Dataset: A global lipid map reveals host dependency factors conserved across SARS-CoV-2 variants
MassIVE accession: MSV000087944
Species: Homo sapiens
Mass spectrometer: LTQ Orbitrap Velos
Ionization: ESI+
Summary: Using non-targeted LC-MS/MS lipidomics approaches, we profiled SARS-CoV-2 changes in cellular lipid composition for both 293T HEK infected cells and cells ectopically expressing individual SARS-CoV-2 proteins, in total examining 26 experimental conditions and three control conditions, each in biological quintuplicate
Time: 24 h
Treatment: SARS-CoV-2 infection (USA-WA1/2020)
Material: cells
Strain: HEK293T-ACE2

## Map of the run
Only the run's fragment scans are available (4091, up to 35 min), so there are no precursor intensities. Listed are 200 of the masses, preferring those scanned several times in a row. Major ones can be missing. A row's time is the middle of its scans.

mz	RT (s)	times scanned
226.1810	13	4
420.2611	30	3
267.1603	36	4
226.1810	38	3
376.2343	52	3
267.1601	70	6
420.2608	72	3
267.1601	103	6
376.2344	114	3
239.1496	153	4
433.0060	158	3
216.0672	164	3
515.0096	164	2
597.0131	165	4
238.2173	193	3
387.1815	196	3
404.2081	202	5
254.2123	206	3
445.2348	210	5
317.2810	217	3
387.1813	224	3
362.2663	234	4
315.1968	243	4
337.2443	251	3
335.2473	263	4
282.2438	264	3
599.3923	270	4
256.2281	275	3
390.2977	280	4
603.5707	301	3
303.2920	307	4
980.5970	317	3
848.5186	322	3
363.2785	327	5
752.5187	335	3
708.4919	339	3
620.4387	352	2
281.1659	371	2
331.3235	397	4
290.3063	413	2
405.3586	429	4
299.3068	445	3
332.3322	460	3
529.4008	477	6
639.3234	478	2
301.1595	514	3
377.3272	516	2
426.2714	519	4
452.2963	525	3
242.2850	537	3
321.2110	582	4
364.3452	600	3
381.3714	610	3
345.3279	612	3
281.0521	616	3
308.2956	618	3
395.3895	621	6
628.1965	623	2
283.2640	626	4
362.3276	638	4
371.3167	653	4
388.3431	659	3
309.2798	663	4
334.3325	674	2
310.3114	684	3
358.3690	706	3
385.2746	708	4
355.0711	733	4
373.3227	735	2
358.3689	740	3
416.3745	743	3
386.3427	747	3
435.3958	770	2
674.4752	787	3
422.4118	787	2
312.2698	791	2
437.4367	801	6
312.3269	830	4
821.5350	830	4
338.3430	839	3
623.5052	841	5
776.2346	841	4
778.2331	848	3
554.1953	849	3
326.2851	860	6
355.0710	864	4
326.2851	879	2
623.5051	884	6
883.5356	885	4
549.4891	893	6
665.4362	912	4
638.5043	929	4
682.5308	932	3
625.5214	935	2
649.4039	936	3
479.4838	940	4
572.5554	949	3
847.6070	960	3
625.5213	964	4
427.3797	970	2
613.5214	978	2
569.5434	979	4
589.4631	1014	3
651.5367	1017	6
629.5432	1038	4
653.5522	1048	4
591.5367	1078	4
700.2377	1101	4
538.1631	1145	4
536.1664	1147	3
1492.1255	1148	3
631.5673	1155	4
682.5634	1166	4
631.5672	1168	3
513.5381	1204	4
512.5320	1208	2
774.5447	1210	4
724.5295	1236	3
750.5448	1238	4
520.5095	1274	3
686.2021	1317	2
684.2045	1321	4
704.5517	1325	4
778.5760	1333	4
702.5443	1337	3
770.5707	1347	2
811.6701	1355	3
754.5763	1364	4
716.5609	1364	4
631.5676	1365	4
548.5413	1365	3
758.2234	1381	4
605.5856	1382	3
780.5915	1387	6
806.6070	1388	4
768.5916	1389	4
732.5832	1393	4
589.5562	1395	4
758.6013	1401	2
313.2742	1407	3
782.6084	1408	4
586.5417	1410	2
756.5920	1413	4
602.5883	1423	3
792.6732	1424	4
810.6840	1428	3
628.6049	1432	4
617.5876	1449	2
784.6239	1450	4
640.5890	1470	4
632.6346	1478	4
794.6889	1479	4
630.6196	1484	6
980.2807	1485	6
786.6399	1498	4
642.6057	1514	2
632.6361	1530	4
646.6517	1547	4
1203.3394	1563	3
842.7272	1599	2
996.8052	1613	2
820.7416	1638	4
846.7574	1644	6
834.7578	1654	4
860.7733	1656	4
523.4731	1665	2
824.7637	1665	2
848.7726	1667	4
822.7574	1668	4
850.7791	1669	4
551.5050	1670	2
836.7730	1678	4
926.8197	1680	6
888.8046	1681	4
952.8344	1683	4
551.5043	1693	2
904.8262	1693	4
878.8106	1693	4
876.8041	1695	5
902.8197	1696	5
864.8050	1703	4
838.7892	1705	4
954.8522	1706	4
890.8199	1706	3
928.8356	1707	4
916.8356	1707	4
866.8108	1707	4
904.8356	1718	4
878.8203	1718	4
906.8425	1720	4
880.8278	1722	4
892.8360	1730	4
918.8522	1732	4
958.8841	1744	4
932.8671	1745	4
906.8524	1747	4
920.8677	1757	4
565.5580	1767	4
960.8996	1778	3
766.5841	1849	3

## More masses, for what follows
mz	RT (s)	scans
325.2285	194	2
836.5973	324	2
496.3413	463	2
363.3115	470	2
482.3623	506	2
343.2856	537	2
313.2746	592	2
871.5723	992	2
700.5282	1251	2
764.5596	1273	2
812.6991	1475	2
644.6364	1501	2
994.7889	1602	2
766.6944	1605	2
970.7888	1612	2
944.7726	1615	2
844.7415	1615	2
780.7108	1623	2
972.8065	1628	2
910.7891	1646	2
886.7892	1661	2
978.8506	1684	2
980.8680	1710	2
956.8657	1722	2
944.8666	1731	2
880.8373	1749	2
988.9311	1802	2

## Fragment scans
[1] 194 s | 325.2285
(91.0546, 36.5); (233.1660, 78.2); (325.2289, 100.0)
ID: Likely Denatonium, CC[N+](CC)(CC(=O)Nc1c(C)cccc1C)Cc1ccccc1 (C21H29N2O, [M]+).
Candidates for C21H29N2O [M]+, with the chance of each: Denatonium, CC[N+](CC)(CC(=O)Nc1c(C)cccc1C)Cc1ccccc1, p=70%; CCCCCCCCNC(=O)c1ccc[n+](Cc2ccccc2)c1 (in silico), p=3%; something else, p=27%
Peaks: 325.2289 precursor; 233.1660 C14H21N2O+ loss of C7H8; 91.0546 C7H7+ benzyl/tropylium

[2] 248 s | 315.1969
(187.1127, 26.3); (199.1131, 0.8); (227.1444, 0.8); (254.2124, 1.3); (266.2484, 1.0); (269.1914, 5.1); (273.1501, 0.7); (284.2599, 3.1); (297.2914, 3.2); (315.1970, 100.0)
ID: Formula C20H26O3, ion [M+H]+. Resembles 1,4a-dimethyl-9-oxo-7-propan-2-yl-3,4,10,10a-tetrahydro-2H-phenanthrene-1-carboxylic acid (C1CCC(C)(C(=O)O)C2CC(=O)c3cc(C(C)C)ccc3C12C) but not peak for peak; possibly an isomer.
Peaks: 315.1970 precursor; 273.1501 C17H21O3+ loss of C3H6; 269.1914 C19H25O+ loss of CH2O2; 227.1444 C16H19O+ loss of C4H8O2; 199.1131 C14H15O+; 187.1127 C13H15O+

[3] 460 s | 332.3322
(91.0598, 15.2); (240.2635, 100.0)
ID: [M]+ of C23H42N: Benzyl-dimethyl-tetradecylammonium, CCCCCCCCCCCCCC[N+](C)(C)Cc1ccccc1, or an isomer much like it. Some main peaks are unassigned, so the spectrum may be mixed.

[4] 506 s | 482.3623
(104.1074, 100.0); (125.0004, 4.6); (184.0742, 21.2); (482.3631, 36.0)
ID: Probably LPC O-16:0, C24H52NO6P, as [M+H]+.
Peaks: 482.3631 precursor; 184.0742 C5H15NO4P+; 125.0004 C2H6O4P+; 104.1074 C5H14NO+

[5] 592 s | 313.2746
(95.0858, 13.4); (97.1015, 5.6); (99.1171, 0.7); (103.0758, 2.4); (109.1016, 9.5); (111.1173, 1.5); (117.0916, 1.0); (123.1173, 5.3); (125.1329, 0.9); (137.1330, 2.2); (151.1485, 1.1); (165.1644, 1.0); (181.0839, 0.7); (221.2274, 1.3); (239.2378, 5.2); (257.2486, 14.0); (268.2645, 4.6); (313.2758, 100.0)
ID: Probably MG 16:0, C19H38O4, as [M+H-H2O]+.
Peaks: 313.2758 precursor; 257.2486 C16H33O2+ loss of C3H4O; 239.2378 C16H31O+ loss of C3H6O2; 221.2274 C16H29+ loss of C3H8O3; 165.1644 C12H21+; 151.1485 C11H19+; 137.1330 C10H17+; 125.1329 C9H17+; 123.1173 C9H15+; 117.0916 C6H13O2+; 111.1173 C8H15+; 109.1016 C8H13+; 103.0758 C5H11O2+; 99.1171 C7H15+; 97.1015 C7H13+; 95.0858 C7H11+

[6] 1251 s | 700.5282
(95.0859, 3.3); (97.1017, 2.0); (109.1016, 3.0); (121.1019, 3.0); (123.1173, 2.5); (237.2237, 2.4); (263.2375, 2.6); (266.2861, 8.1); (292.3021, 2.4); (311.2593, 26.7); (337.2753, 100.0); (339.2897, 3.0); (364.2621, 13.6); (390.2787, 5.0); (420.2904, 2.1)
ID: [M+H]+ of C39H74NO7P. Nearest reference: PE O-34:3; the fit is partial.
Peaks: 364.2621 C18H39NO4P+; 339.2897 C21H39O3+; 337.2753 C21H37O3+; 311.2593 C19H35O3+; 266.2861 C18H36N+; 263.2375 C18H31O+; 123.1173 C9H15+; 121.1019 C9H13+; 109.1016 C8H13+; 97.1017 C7H13+; 95.0859 C7H11+

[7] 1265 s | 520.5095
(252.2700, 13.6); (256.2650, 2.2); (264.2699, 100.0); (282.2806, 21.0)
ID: Cer 18:1;O2/16:0, C34H67NO3, [M+H-H2O]+; ceramide by its class-specific fragments.
Peaks: 282.2806 C18H36NO+; 264.2699 C18H34N+; 252.2700 C17H34N+

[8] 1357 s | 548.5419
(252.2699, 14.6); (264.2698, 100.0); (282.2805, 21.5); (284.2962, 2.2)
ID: Fragments are those of a ceramide. Mass fits Cer 18:1;O2/18:0, C36H71NO3, as [M+H-H2O]+.
Peaks: 282.2805 C18H36NO+; 264.2698 C18H34N+; 252.2699 C17H34N+

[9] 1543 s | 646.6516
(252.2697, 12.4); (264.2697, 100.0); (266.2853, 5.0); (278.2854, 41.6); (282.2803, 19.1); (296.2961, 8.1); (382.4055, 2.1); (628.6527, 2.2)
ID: Cer 43:1;O2, C43H85NO3, [M+H-H2O]+; ceramide by its class-specific fragments. Only the total of carbons and double bonds is known.
Peaks: 296.2961 C19H38NO+; 282.2803 C18H36NO+; 278.2854 C19H36N+; 266.2853 C18H36N+; 264.2697 C18H34N+; 252.2697 C17H34N+

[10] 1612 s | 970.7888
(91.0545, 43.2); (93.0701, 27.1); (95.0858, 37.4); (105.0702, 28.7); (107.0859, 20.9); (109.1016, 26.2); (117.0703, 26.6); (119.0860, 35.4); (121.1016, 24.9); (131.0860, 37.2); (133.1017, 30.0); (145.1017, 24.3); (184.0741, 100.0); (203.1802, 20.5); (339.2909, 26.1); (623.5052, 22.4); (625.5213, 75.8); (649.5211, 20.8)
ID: [M+NH4]+ of TG 60:11, C63H100O6 (rule-based lipid annotation).
Peaks: 649.5211 C43H69O4+; 625.5213 C41H69O4+; 623.5052 C41H67O4+; 339.2909 C21H39O3+; 203.1802 C15H23+; 145.1017 C11H13+; 133.1017 C10H13+; 131.0860 C10H11+; 121.1016 C9H13+; 119.0860 C9H11+; 117.0703 C9H9+; 109.1016 C8H13+; 107.0859 C8H11+; 105.0702 C8H9+; 95.0858 C7H11+; 93.0701 C7H9+; 91.0545 C7H7+

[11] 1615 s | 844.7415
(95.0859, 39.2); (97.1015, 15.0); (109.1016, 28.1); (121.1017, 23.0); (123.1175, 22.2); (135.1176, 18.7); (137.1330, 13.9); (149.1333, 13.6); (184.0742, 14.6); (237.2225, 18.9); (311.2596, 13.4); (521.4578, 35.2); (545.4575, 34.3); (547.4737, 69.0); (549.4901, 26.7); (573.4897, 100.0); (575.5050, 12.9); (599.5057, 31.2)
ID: [M+NH4]+ of TG 50:4, C53H94O6 (rule-based lipid annotation).
Peaks: 599.5057 C39H67O4+; 575.5050 C37H67O4+; 573.4897 C37H65O4+; 549.4901 C35H65O4+; 547.4737 C35H63O4+; 545.4575 C35H61O4+; 521.4578 C33H61O4+; 311.2596 C19H35O3+; 237.2225 C16H29O+; 149.1333 C11H17+; 137.1330 C10H17+; 135.1176 C10H15+; 123.1175 C9H15+; 121.1017 C9H13+; 109.1016 C8H13+; 97.1015 C7H13+; 95.0859 C7H11+

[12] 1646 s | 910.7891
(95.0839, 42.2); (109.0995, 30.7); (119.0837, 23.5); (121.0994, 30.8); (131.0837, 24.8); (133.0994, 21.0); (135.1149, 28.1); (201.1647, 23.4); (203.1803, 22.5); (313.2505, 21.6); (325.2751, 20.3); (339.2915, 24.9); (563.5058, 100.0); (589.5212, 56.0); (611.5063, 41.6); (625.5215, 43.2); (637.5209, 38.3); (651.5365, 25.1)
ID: Level 3: TG 55:6 | C58H100O6 | [M+NH4]+.
Peaks: 651.5365 C43H71O4+; 637.5209 C42H69O4+; 625.5215 C41H69O4+; 611.5063 C40H67O4+; 589.5212 C38H69O4+; 563.5058 C36H67O4+; 339.2915 C21H39O3+; 325.2751 C20H37O3+; 203.1803 C15H23+; 201.1647 C15H21+

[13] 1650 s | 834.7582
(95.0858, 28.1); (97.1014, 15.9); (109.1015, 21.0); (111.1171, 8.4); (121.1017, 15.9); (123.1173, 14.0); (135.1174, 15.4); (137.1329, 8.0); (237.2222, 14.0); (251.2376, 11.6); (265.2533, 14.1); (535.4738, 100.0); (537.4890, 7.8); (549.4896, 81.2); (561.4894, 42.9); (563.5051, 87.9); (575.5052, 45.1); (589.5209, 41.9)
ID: Level 3: TG 49:2 | C52H96O6 | [M+NH4]+.
Peaks: 589.5209 C38H69O4+; 575.5052 C37H67O4+; 563.5051 C36H67O4+; 561.4894 C36H65O4+; 549.4896 C35H65O4+; 537.4890 C34H65O4+; 535.4738 C34H63O4+; 265.2533 C18H33O+; 251.2376 C17H31O+; 237.2222 C16H29O+; 137.1329 C10H17+; 135.1174 C10H15+; 123.1173 C9H15+; 121.1017 C9H13+; 111.1171 C8H15+; 109.1015 C8H13+; 97.1014 C7H13+; 95.0858 C7H11+

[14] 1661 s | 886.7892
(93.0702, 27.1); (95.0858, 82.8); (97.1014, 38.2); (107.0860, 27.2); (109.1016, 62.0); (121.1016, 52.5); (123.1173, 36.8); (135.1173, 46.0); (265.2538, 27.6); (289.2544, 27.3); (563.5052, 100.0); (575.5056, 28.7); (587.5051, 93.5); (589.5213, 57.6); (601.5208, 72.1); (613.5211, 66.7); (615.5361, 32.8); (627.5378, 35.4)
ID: triacylglycerol; TG 53:4; C56H100O6; [M+NH4]+.
Peaks: 627.5378 C41H71O4+; 615.5361 C40H71O4+; 613.5211 C40H69O4+; 601.5208 C39H69O4+; 589.5213 C38H69O4+; 587.5051 C38H67O4+; 575.5056 C37H67O4+; 563.5052 C36H67O4+; 289.2544 C20H33O+; 265.2538 C18H33O+; 135.1173 C10H15+; 123.1173 C9H15+; 121.1016 C9H13+; 109.1016 C8H13+; 107.0860 C8H11+; 97.1014 C7H13+; 95.0858 C7H11+; 93.0702 C7H9+

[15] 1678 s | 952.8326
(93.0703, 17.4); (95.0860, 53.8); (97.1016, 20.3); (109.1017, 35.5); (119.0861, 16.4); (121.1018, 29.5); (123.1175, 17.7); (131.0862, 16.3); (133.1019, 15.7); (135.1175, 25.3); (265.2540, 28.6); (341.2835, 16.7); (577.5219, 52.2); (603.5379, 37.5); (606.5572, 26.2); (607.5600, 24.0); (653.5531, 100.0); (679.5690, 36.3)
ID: Lipid: TG 58:6 (C61H106O6, [M+NH4]+).
Peaks: 679.5690 C45H75O4+; 653.5531 C43H73O4+; 603.5379 C39H71O4+; 577.5219 C37H69O4+; 265.2540 C18H33O+; 135.1175 C10H15+; 133.1019 C10H13+; 131.0862 C10H11+; 123.1175 C9H15+; 121.1018 C9H13+; 119.0861 C9H11+; 109.1017 C8H13+; 97.1016 C7H13+; 95.0860 C7H11+; 93.0703 C7H9+

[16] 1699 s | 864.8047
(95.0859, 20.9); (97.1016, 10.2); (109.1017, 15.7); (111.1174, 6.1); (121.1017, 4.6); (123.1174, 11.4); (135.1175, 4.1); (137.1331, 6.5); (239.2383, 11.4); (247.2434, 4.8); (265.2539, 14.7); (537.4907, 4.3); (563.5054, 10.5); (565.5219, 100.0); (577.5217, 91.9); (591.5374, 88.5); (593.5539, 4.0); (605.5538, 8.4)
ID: triacylglycerol; TG 51:1; C54H102O6; [M+NH4]+.
Peaks: 605.5538 C39H73O4+; 591.5374 C38H71O4+; 577.5217 C37H69O4+; 565.5219 C36H69O4+; 563.5054 C36H67O4+; 537.4907 C34H65O4+; 265.2539 C18H33O+; 247.2434 C18H31+; 239.2383 C16H31O+; 137.1331 C10H17+; 135.1175 C10H15+; 123.1174 C9H15+; 121.1017 C9H13+; 111.1174 C8H15+; 109.1017 C8H13+; 97.1016 C7H13+; 95.0859 C7H11+

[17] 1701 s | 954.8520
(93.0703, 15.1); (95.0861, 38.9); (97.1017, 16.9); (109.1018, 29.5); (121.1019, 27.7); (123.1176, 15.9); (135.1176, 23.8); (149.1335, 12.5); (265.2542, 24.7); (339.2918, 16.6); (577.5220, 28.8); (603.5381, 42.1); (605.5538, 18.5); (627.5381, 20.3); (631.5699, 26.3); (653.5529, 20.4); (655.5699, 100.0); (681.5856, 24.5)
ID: [M+NH4]+ of TG 58:5, C61H108O6 (rule-based lipid annotation).
Peaks: 681.5856 C45H77O4+; 655.5699 C43H75O4+; 653.5529 C43H73O4+; 631.5699 C41H75O4+; 627.5381 C41H71O4+; 605.5538 C39H73O4+; 603.5381 C39H71O4+; 577.5220 C37H69O4+; 339.2918 C21H39O3+; 265.2542 C18H33O+; 149.1335 C11H17+; 135.1176 C10H15+; 123.1176 C9H15+; 121.1019 C9H13+; 109.1018 C8H13+; 97.1017 C7H13+; 95.0861 C7H11+; 93.0703 C7H9+

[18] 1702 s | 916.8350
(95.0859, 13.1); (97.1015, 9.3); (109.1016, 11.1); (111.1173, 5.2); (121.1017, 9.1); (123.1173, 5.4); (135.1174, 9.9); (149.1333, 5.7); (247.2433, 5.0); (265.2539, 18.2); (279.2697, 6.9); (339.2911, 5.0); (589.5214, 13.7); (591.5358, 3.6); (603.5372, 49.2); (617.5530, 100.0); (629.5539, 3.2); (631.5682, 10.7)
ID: triacylglycerol; TG 55:3; C58H106O6; [M+NH4]+.
Peaks: 631.5682 C41H75O4+; 617.5530 C40H73O4+; 603.5372 C39H71O4+; 589.5214 C38H69O4+; 339.2911 C21H39O3+; 279.2697 C19H35O+; 265.2539 C18H33O+; 247.2433 C18H31+; 149.1333 C11H17+; 135.1174 C10H15+; 123.1173 C9H15+; 121.1017 C9H13+; 111.1173 C8H15+; 109.1016 C8H13+; 97.1015 C7H13+; 95.0859 C7H11+

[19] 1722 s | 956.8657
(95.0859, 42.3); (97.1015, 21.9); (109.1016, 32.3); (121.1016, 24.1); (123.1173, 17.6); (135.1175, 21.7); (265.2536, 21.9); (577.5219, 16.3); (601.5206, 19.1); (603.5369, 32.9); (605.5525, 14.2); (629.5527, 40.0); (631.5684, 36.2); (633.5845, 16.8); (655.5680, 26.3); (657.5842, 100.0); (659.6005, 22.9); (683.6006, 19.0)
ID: [M+NH4]+ of TG 58:4, C61H110O6 (rule-based lipid annotation).
Peaks: 683.6006 C45H79O4+; 659.6005 C43H79O4+; 657.5842 C43H77O4+; 655.5680 C43H75O4+; 633.5845 C41H77O4+; 631.5684 C41H75O4+; 629.5527 C41H73O4+; 605.5525 C39H73O4+; 603.5369 C39H71O4+; 601.5206 C39H69O4+; 577.5219 C37H69O4+; 265.2536 C18H33O+; 135.1175 C10H15+; 123.1173 C9H15+; 121.1016 C9H13+; 109.1016 C8H13+; 97.1015 C7H13+; 95.0859 C7H11+

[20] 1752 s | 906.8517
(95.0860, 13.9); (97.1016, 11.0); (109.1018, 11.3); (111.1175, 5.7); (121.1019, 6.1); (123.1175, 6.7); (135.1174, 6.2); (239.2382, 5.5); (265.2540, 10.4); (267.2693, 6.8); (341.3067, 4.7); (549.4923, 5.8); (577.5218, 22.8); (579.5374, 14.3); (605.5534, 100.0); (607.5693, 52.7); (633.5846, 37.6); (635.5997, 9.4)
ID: Lipid: TG 54:1 (C57H108O6, [M+NH4]+).
Peaks: 635.5997 C41H79O4+; 633.5846 C41H77O4+; 607.5693 C39H75O4+; 605.5534 C39H73O4+; 579.5374 C37H71O4+; 577.5218 C37H69O4+; 549.4923 C35H65O4+; 341.3067 C21H41O3+; 267.2693 C18H35O+; 265.2540 C18H33O+; 239.2382 C16H31O+; 135.1174 C10H15+; 123.1175 C9H15+; 121.1019 C9H13+; 111.1175 C8H15+; 109.1018 C8H13+; 97.1016 C7H13+; 95.0860 C7H11+

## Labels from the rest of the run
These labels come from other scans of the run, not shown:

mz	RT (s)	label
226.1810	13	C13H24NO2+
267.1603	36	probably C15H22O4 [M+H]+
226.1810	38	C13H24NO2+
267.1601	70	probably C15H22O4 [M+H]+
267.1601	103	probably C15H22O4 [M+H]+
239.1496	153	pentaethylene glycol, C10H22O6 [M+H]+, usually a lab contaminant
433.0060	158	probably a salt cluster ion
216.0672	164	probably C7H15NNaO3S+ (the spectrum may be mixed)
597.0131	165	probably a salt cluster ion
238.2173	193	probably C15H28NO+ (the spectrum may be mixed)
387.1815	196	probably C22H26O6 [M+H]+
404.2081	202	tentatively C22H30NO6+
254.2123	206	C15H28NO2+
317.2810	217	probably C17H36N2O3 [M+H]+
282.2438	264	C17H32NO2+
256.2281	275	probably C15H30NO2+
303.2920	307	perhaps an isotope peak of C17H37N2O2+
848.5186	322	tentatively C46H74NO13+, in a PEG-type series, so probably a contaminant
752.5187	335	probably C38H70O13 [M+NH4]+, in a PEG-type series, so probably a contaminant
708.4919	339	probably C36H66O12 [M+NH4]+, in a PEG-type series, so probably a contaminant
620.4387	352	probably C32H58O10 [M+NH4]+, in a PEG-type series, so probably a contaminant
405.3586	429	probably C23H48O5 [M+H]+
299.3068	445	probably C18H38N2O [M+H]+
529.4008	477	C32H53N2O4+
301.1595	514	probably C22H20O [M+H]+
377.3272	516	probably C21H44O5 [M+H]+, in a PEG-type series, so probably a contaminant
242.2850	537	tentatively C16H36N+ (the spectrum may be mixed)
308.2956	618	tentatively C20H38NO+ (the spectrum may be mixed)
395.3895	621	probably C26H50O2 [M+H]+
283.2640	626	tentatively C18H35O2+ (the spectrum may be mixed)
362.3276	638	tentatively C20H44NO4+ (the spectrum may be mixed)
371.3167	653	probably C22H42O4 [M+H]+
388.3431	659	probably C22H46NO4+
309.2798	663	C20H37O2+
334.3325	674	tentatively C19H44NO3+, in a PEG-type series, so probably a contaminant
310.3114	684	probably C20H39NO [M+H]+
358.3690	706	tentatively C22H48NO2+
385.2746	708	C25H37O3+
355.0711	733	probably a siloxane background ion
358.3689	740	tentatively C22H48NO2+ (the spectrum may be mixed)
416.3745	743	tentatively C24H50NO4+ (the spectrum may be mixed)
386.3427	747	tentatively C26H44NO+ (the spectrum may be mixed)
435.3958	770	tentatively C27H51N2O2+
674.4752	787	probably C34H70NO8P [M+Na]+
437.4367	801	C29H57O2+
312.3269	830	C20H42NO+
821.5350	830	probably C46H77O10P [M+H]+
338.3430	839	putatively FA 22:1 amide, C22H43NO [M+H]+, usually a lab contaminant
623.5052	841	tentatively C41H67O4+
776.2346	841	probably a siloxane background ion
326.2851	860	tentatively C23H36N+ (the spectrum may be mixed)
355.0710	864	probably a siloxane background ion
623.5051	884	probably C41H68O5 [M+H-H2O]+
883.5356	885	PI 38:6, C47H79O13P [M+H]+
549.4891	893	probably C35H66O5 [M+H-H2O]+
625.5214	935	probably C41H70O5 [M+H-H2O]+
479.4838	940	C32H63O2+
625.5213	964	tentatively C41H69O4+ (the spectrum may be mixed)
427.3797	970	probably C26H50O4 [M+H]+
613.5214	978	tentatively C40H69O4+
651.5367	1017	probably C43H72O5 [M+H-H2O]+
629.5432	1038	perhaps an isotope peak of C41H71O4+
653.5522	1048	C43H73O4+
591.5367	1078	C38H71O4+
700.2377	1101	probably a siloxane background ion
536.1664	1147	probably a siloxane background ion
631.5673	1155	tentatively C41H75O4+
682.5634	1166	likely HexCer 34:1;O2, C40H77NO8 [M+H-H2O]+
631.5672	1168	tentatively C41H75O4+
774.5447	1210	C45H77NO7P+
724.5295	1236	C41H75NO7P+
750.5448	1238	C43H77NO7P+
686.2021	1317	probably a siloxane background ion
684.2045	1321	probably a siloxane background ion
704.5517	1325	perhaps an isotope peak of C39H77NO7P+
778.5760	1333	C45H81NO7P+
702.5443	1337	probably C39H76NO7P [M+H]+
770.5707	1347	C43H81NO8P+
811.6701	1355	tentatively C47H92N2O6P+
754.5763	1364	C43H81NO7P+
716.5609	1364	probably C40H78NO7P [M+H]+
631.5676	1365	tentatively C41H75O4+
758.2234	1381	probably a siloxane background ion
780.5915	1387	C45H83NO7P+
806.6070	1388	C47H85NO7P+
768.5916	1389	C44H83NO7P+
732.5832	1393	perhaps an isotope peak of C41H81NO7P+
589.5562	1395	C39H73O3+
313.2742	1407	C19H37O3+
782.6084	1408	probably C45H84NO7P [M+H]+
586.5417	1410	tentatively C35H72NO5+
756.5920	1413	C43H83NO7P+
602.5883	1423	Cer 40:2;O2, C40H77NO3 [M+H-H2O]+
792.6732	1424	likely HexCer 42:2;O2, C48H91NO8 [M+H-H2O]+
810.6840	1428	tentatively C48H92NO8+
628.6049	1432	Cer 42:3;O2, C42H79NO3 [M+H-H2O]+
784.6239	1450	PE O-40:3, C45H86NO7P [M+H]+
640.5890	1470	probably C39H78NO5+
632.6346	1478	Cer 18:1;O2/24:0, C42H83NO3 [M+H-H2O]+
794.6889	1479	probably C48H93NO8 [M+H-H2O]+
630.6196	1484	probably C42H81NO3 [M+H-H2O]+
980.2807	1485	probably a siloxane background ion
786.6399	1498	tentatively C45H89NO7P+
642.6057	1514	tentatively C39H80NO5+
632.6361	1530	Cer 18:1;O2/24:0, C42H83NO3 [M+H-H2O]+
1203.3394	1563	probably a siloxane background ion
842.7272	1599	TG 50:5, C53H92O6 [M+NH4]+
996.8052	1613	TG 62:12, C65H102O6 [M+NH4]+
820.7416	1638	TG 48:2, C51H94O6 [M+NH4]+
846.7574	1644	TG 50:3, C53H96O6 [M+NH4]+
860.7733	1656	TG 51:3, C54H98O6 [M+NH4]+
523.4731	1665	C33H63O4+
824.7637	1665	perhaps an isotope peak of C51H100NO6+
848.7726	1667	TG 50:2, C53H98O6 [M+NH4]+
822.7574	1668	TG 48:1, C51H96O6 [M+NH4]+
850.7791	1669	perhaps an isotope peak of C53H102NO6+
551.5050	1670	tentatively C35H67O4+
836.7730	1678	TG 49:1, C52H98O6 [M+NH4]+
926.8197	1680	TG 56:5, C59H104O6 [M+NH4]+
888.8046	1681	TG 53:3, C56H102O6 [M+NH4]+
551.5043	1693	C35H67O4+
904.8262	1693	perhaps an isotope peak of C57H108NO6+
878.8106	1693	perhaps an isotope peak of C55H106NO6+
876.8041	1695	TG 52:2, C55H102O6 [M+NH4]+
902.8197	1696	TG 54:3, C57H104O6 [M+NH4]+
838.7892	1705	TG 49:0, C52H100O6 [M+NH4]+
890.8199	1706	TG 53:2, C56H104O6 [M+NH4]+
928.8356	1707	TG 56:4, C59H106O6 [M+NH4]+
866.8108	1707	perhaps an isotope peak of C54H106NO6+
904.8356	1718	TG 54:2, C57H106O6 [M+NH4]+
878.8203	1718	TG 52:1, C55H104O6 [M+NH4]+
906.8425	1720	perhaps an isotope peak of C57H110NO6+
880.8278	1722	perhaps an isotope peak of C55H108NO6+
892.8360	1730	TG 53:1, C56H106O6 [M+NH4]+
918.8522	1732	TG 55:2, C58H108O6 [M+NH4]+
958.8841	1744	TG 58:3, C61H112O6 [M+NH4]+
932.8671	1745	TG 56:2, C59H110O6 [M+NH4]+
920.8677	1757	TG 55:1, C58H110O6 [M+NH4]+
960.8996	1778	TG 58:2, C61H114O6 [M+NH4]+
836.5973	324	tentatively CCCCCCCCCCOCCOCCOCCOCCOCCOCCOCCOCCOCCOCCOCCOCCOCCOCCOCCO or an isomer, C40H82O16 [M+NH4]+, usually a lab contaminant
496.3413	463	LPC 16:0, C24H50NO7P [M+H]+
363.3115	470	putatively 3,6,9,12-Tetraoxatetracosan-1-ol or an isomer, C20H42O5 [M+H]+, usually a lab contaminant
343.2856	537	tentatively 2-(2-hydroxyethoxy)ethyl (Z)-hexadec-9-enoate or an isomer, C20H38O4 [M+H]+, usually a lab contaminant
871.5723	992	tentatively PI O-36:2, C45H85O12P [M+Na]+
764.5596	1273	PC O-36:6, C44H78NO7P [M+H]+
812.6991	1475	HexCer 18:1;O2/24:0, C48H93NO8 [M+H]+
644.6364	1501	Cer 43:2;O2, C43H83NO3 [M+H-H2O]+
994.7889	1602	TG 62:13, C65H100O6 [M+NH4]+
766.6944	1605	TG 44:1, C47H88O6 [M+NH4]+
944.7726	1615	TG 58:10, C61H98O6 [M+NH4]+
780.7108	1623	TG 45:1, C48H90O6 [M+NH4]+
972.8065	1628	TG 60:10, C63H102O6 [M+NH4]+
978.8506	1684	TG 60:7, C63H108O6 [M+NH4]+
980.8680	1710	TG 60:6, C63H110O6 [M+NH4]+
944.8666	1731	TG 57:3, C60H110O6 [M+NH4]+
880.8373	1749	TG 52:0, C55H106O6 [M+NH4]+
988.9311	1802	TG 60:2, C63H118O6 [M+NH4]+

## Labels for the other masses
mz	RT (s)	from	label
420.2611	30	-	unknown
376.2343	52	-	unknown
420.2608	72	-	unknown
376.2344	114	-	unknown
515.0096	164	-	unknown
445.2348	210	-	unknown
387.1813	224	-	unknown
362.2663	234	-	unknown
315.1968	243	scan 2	tentatively 1,4a-dimethyl-9-oxo-7-propan-2-yl-3,4,10,10a-tetrahydro-2H-phenanthrene-1-carboxylic acid or an isomer, C20H26O3 [M+H]+
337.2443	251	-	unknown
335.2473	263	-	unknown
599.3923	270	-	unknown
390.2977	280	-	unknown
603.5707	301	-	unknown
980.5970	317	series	likely an ethoxylated polymer, one of a series 44.026 Da apart in neutral mass
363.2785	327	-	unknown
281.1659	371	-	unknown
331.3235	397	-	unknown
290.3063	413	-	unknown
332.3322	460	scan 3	likely Benzyl-dimethyl-tetradecylammonium or an isomer, C23H42N [M]+ (the spectrum may be mixed), usually a lab contaminant
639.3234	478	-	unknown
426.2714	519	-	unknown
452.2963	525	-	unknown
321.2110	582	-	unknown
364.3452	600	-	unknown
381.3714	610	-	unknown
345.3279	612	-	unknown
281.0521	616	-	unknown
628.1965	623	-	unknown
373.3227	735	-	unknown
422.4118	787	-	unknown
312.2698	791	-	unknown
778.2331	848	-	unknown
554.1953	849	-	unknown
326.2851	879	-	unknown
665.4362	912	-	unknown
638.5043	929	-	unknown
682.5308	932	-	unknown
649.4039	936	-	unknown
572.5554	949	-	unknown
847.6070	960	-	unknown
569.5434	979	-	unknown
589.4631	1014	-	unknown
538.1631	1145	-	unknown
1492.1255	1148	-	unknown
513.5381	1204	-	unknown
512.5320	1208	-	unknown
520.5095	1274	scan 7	Cer 18:1;O2/16:0, C34H67NO3 [M+H-H2O]+
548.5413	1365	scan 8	Cer 18:1;O2/18:0, C36H71NO3 [M+H-H2O]+
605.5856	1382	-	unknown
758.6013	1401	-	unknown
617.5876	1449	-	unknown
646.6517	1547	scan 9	Cer 43:1;O2, C43H85NO3 [M+H-H2O]+
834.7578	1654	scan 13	TG 49:2, C52H96O6 [M+NH4]+
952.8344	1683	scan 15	TG 58:6, C61H106O6 [M+NH4]+
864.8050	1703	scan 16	TG 51:1, C54H102O6 [M+NH4]+
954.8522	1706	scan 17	TG 58:5, C61H108O6 [M+NH4]+
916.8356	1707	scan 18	TG 55:3, C58H106O6 [M+NH4]+
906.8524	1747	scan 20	TG 54:1, C57H108O6 [M+NH4]+
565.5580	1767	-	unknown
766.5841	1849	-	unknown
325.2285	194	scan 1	likely Denatonium, C21H29N2O [M]+, usually a lab contaminant
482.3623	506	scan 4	likely LPC O-16:0, C24H52NO6P [M+H]+
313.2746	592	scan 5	likely MG 16:0, C19H38O4 [M+H-H2O]+
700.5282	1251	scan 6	tentatively PE O-34:3 or an isomer, C39H74NO7P [M+H]+
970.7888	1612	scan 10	TG 60:11, C63H100O6 [M+NH4]+
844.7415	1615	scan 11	TG 50:4, C53H94O6 [M+NH4]+
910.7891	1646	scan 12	TG 55:6, C58H100O6 [M+NH4]+
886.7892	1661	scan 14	TG 53:4, C56H100O6 [M+NH4]+
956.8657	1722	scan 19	TG 58:4, C61H110O6 [M+NH4]+

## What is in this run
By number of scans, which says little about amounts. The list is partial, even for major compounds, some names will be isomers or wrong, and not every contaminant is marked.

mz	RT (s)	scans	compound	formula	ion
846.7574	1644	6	TG 50:3	C53H96O6	[M+NH4]+
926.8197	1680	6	TG 56:5	C59H104O6	[M+NH4]+
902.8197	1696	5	TG 54:3	C57H104O6	[M+NH4]+
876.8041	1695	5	TG 52:2	C55H102O6	[M+NH4]+
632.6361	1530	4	Cer 18:1;O2/24:0	C42H83NO3	[M+H-H2O]+
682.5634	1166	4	likely HexCer 34:1;O2	C40H77NO8	[M+H-H2O]+
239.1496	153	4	pentaethylene glycol, usually a lab contaminant	C10H22O6	[M+H]+
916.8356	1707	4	TG 55:3	C58H106O6	[M+NH4]+
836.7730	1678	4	TG 49:1	C52H98O6	[M+NH4]+
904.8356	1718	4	TG 54:2	C57H106O6	[M+NH4]+
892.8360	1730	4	TG 53:1	C56H106O6	[M+NH4]+
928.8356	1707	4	TG 56:4	C59H106O6	[M+NH4]+
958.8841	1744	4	TG 58:3	C61H112O6	[M+NH4]+
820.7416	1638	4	TG 48:2	C51H94O6	[M+NH4]+
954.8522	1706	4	TG 58:5	C61H108O6	[M+NH4]+
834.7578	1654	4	TG 49:2	C52H96O6	[M+NH4]+
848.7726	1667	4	TG 50:2	C53H98O6	[M+NH4]+
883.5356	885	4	PI 38:6	C47H79O13P	[M+H]+
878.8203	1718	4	TG 52:1	C55H104O6	[M+NH4]+
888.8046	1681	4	TG 53:3	C56H102O6	[M+NH4]+
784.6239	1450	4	PE O-40:3	C45H86NO7P	[M+H]+
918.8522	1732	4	TG 55:2	C58H108O6	[M+NH4]+
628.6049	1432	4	Cer 42:3;O2	C42H79NO3	[M+H-H2O]+
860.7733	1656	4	TG 51:3	C54H98O6	[M+NH4]+
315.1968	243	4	tentatively 1,4a-dimethyl-9-oxo-7-propan-2-yl-3,4,10,10a-tetrahydro-2H-phenanthrene-1-carboxylic acid or an isomer	C20H26O3	[M+H]+
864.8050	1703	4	TG 51:1	C54H102O6	[M+NH4]+
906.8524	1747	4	TG 54:1	C57H108O6	[M+NH4]+
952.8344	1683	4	TG 58:6	C61H106O6	[M+NH4]+
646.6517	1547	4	Cer 43:1;O2	C43H85NO3	[M+H-H2O]+
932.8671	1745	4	TG 56:2	C59H110O6	[M+NH4]+
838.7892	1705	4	TG 49:0	C52H100O6	[M+NH4]+
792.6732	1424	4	likely HexCer 42:2;O2	C48H91NO8	[M+H-H2O]+
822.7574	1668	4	TG 48:1	C51H96O6	[M+NH4]+
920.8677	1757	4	TG 55:1	C58H110O6	[M+NH4]+
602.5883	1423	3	Cer 40:2;O2	C40H77NO3	[M+H-H2O]+
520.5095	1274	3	Cer 18:1;O2/16:0	C34H67NO3	[M+H-H2O]+
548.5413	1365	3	Cer 18:1;O2/18:0	C36H71NO3	[M+H-H2O]+
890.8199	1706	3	TG 53:2	C56H104O6	[M+NH4]+
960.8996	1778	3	TG 58:2	C61H114O6	[M+NH4]+
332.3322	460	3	likely Benzyl-dimethyl-tetradecylammonium or an isomer (the spectrum may be mixed), usually a lab contaminant	C23H42N	[M]+
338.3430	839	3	putatively FA 22:1 amide, usually a lab contaminant	C22H43NO	[M+H]+
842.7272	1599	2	TG 50:5	C53H92O6	[M+NH4]+
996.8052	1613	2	TG 62:12	C65H102O6	[M+NH4]+
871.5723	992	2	tentatively PI O-36:2	C45H85O12P	[M+Na]+
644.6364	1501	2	Cer 43:2;O2	C43H83NO3	[M+H-H2O]+
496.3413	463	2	LPC 16:0	C24H50NO7P	[M+H]+
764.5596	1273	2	PC O-36:6	C44H78NO7P	[M+H]+
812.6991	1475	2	HexCer 18:1;O2/24:0	C48H93NO8	[M+H]+
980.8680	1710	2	TG 60:6	C63H110O6	[M+NH4]+
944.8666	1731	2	TG 57:3	C60H110O6	[M+NH4]+
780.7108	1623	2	TG 45:1	C48H90O6	[M+NH4]+
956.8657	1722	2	TG 58:4	C61H110O6	[M+NH4]+
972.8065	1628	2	TG 60:10	C63H102O6	[M+NH4]+
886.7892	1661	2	TG 53:4	C56H100O6	[M+NH4]+
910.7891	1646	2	TG 55:6	C58H100O6	[M+NH4]+
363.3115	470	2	putatively 3,6,9,12-Tetraoxatetracosan-1-ol or an isomer, usually a lab contaminant	C20H42O5	[M+H]+
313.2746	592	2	likely MG 16:0	C19H38O4	[M+H-H2O]+
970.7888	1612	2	TG 60:11	C63H100O6	[M+NH4]+
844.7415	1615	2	TG 50:4	C53H94O6	[M+NH4]+
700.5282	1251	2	tentatively PE O-34:3 or an isomer	C39H74NO7P	[M+H]+
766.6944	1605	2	TG 44:1	C47H88O6	[M+NH4]+
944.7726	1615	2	TG 58:10	C61H98O6	[M+NH4]+
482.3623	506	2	likely LPC O-16:0	C24H52NO6P	[M+H]+
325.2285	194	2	likely Denatonium, usually a lab contaminant	C21H29N2O	[M]+
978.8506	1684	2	TG 60:7	C63H108O6	[M+NH4]+
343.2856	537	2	tentatively 2-(2-hydroxyethoxy)ethyl (Z)-hexadec-9-enoate or an isomer, usually a lab contaminant	C20H38O4	[M+H]+
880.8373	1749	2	TG 52:0	C55H106O6	[M+NH4]+
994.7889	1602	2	TG 62:13	C65H100O6	[M+NH4]+
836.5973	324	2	tentatively CCCCCCCCCCOCCOCCOCCOCCOCCOCCOCCOCCOCCOCCOCCOCCOCCOCCOCCO or an isomer, usually a lab contaminant	C40H82O16	[M+NH4]+
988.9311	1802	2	TG 60:2	C63H118O6	[M+NH4]+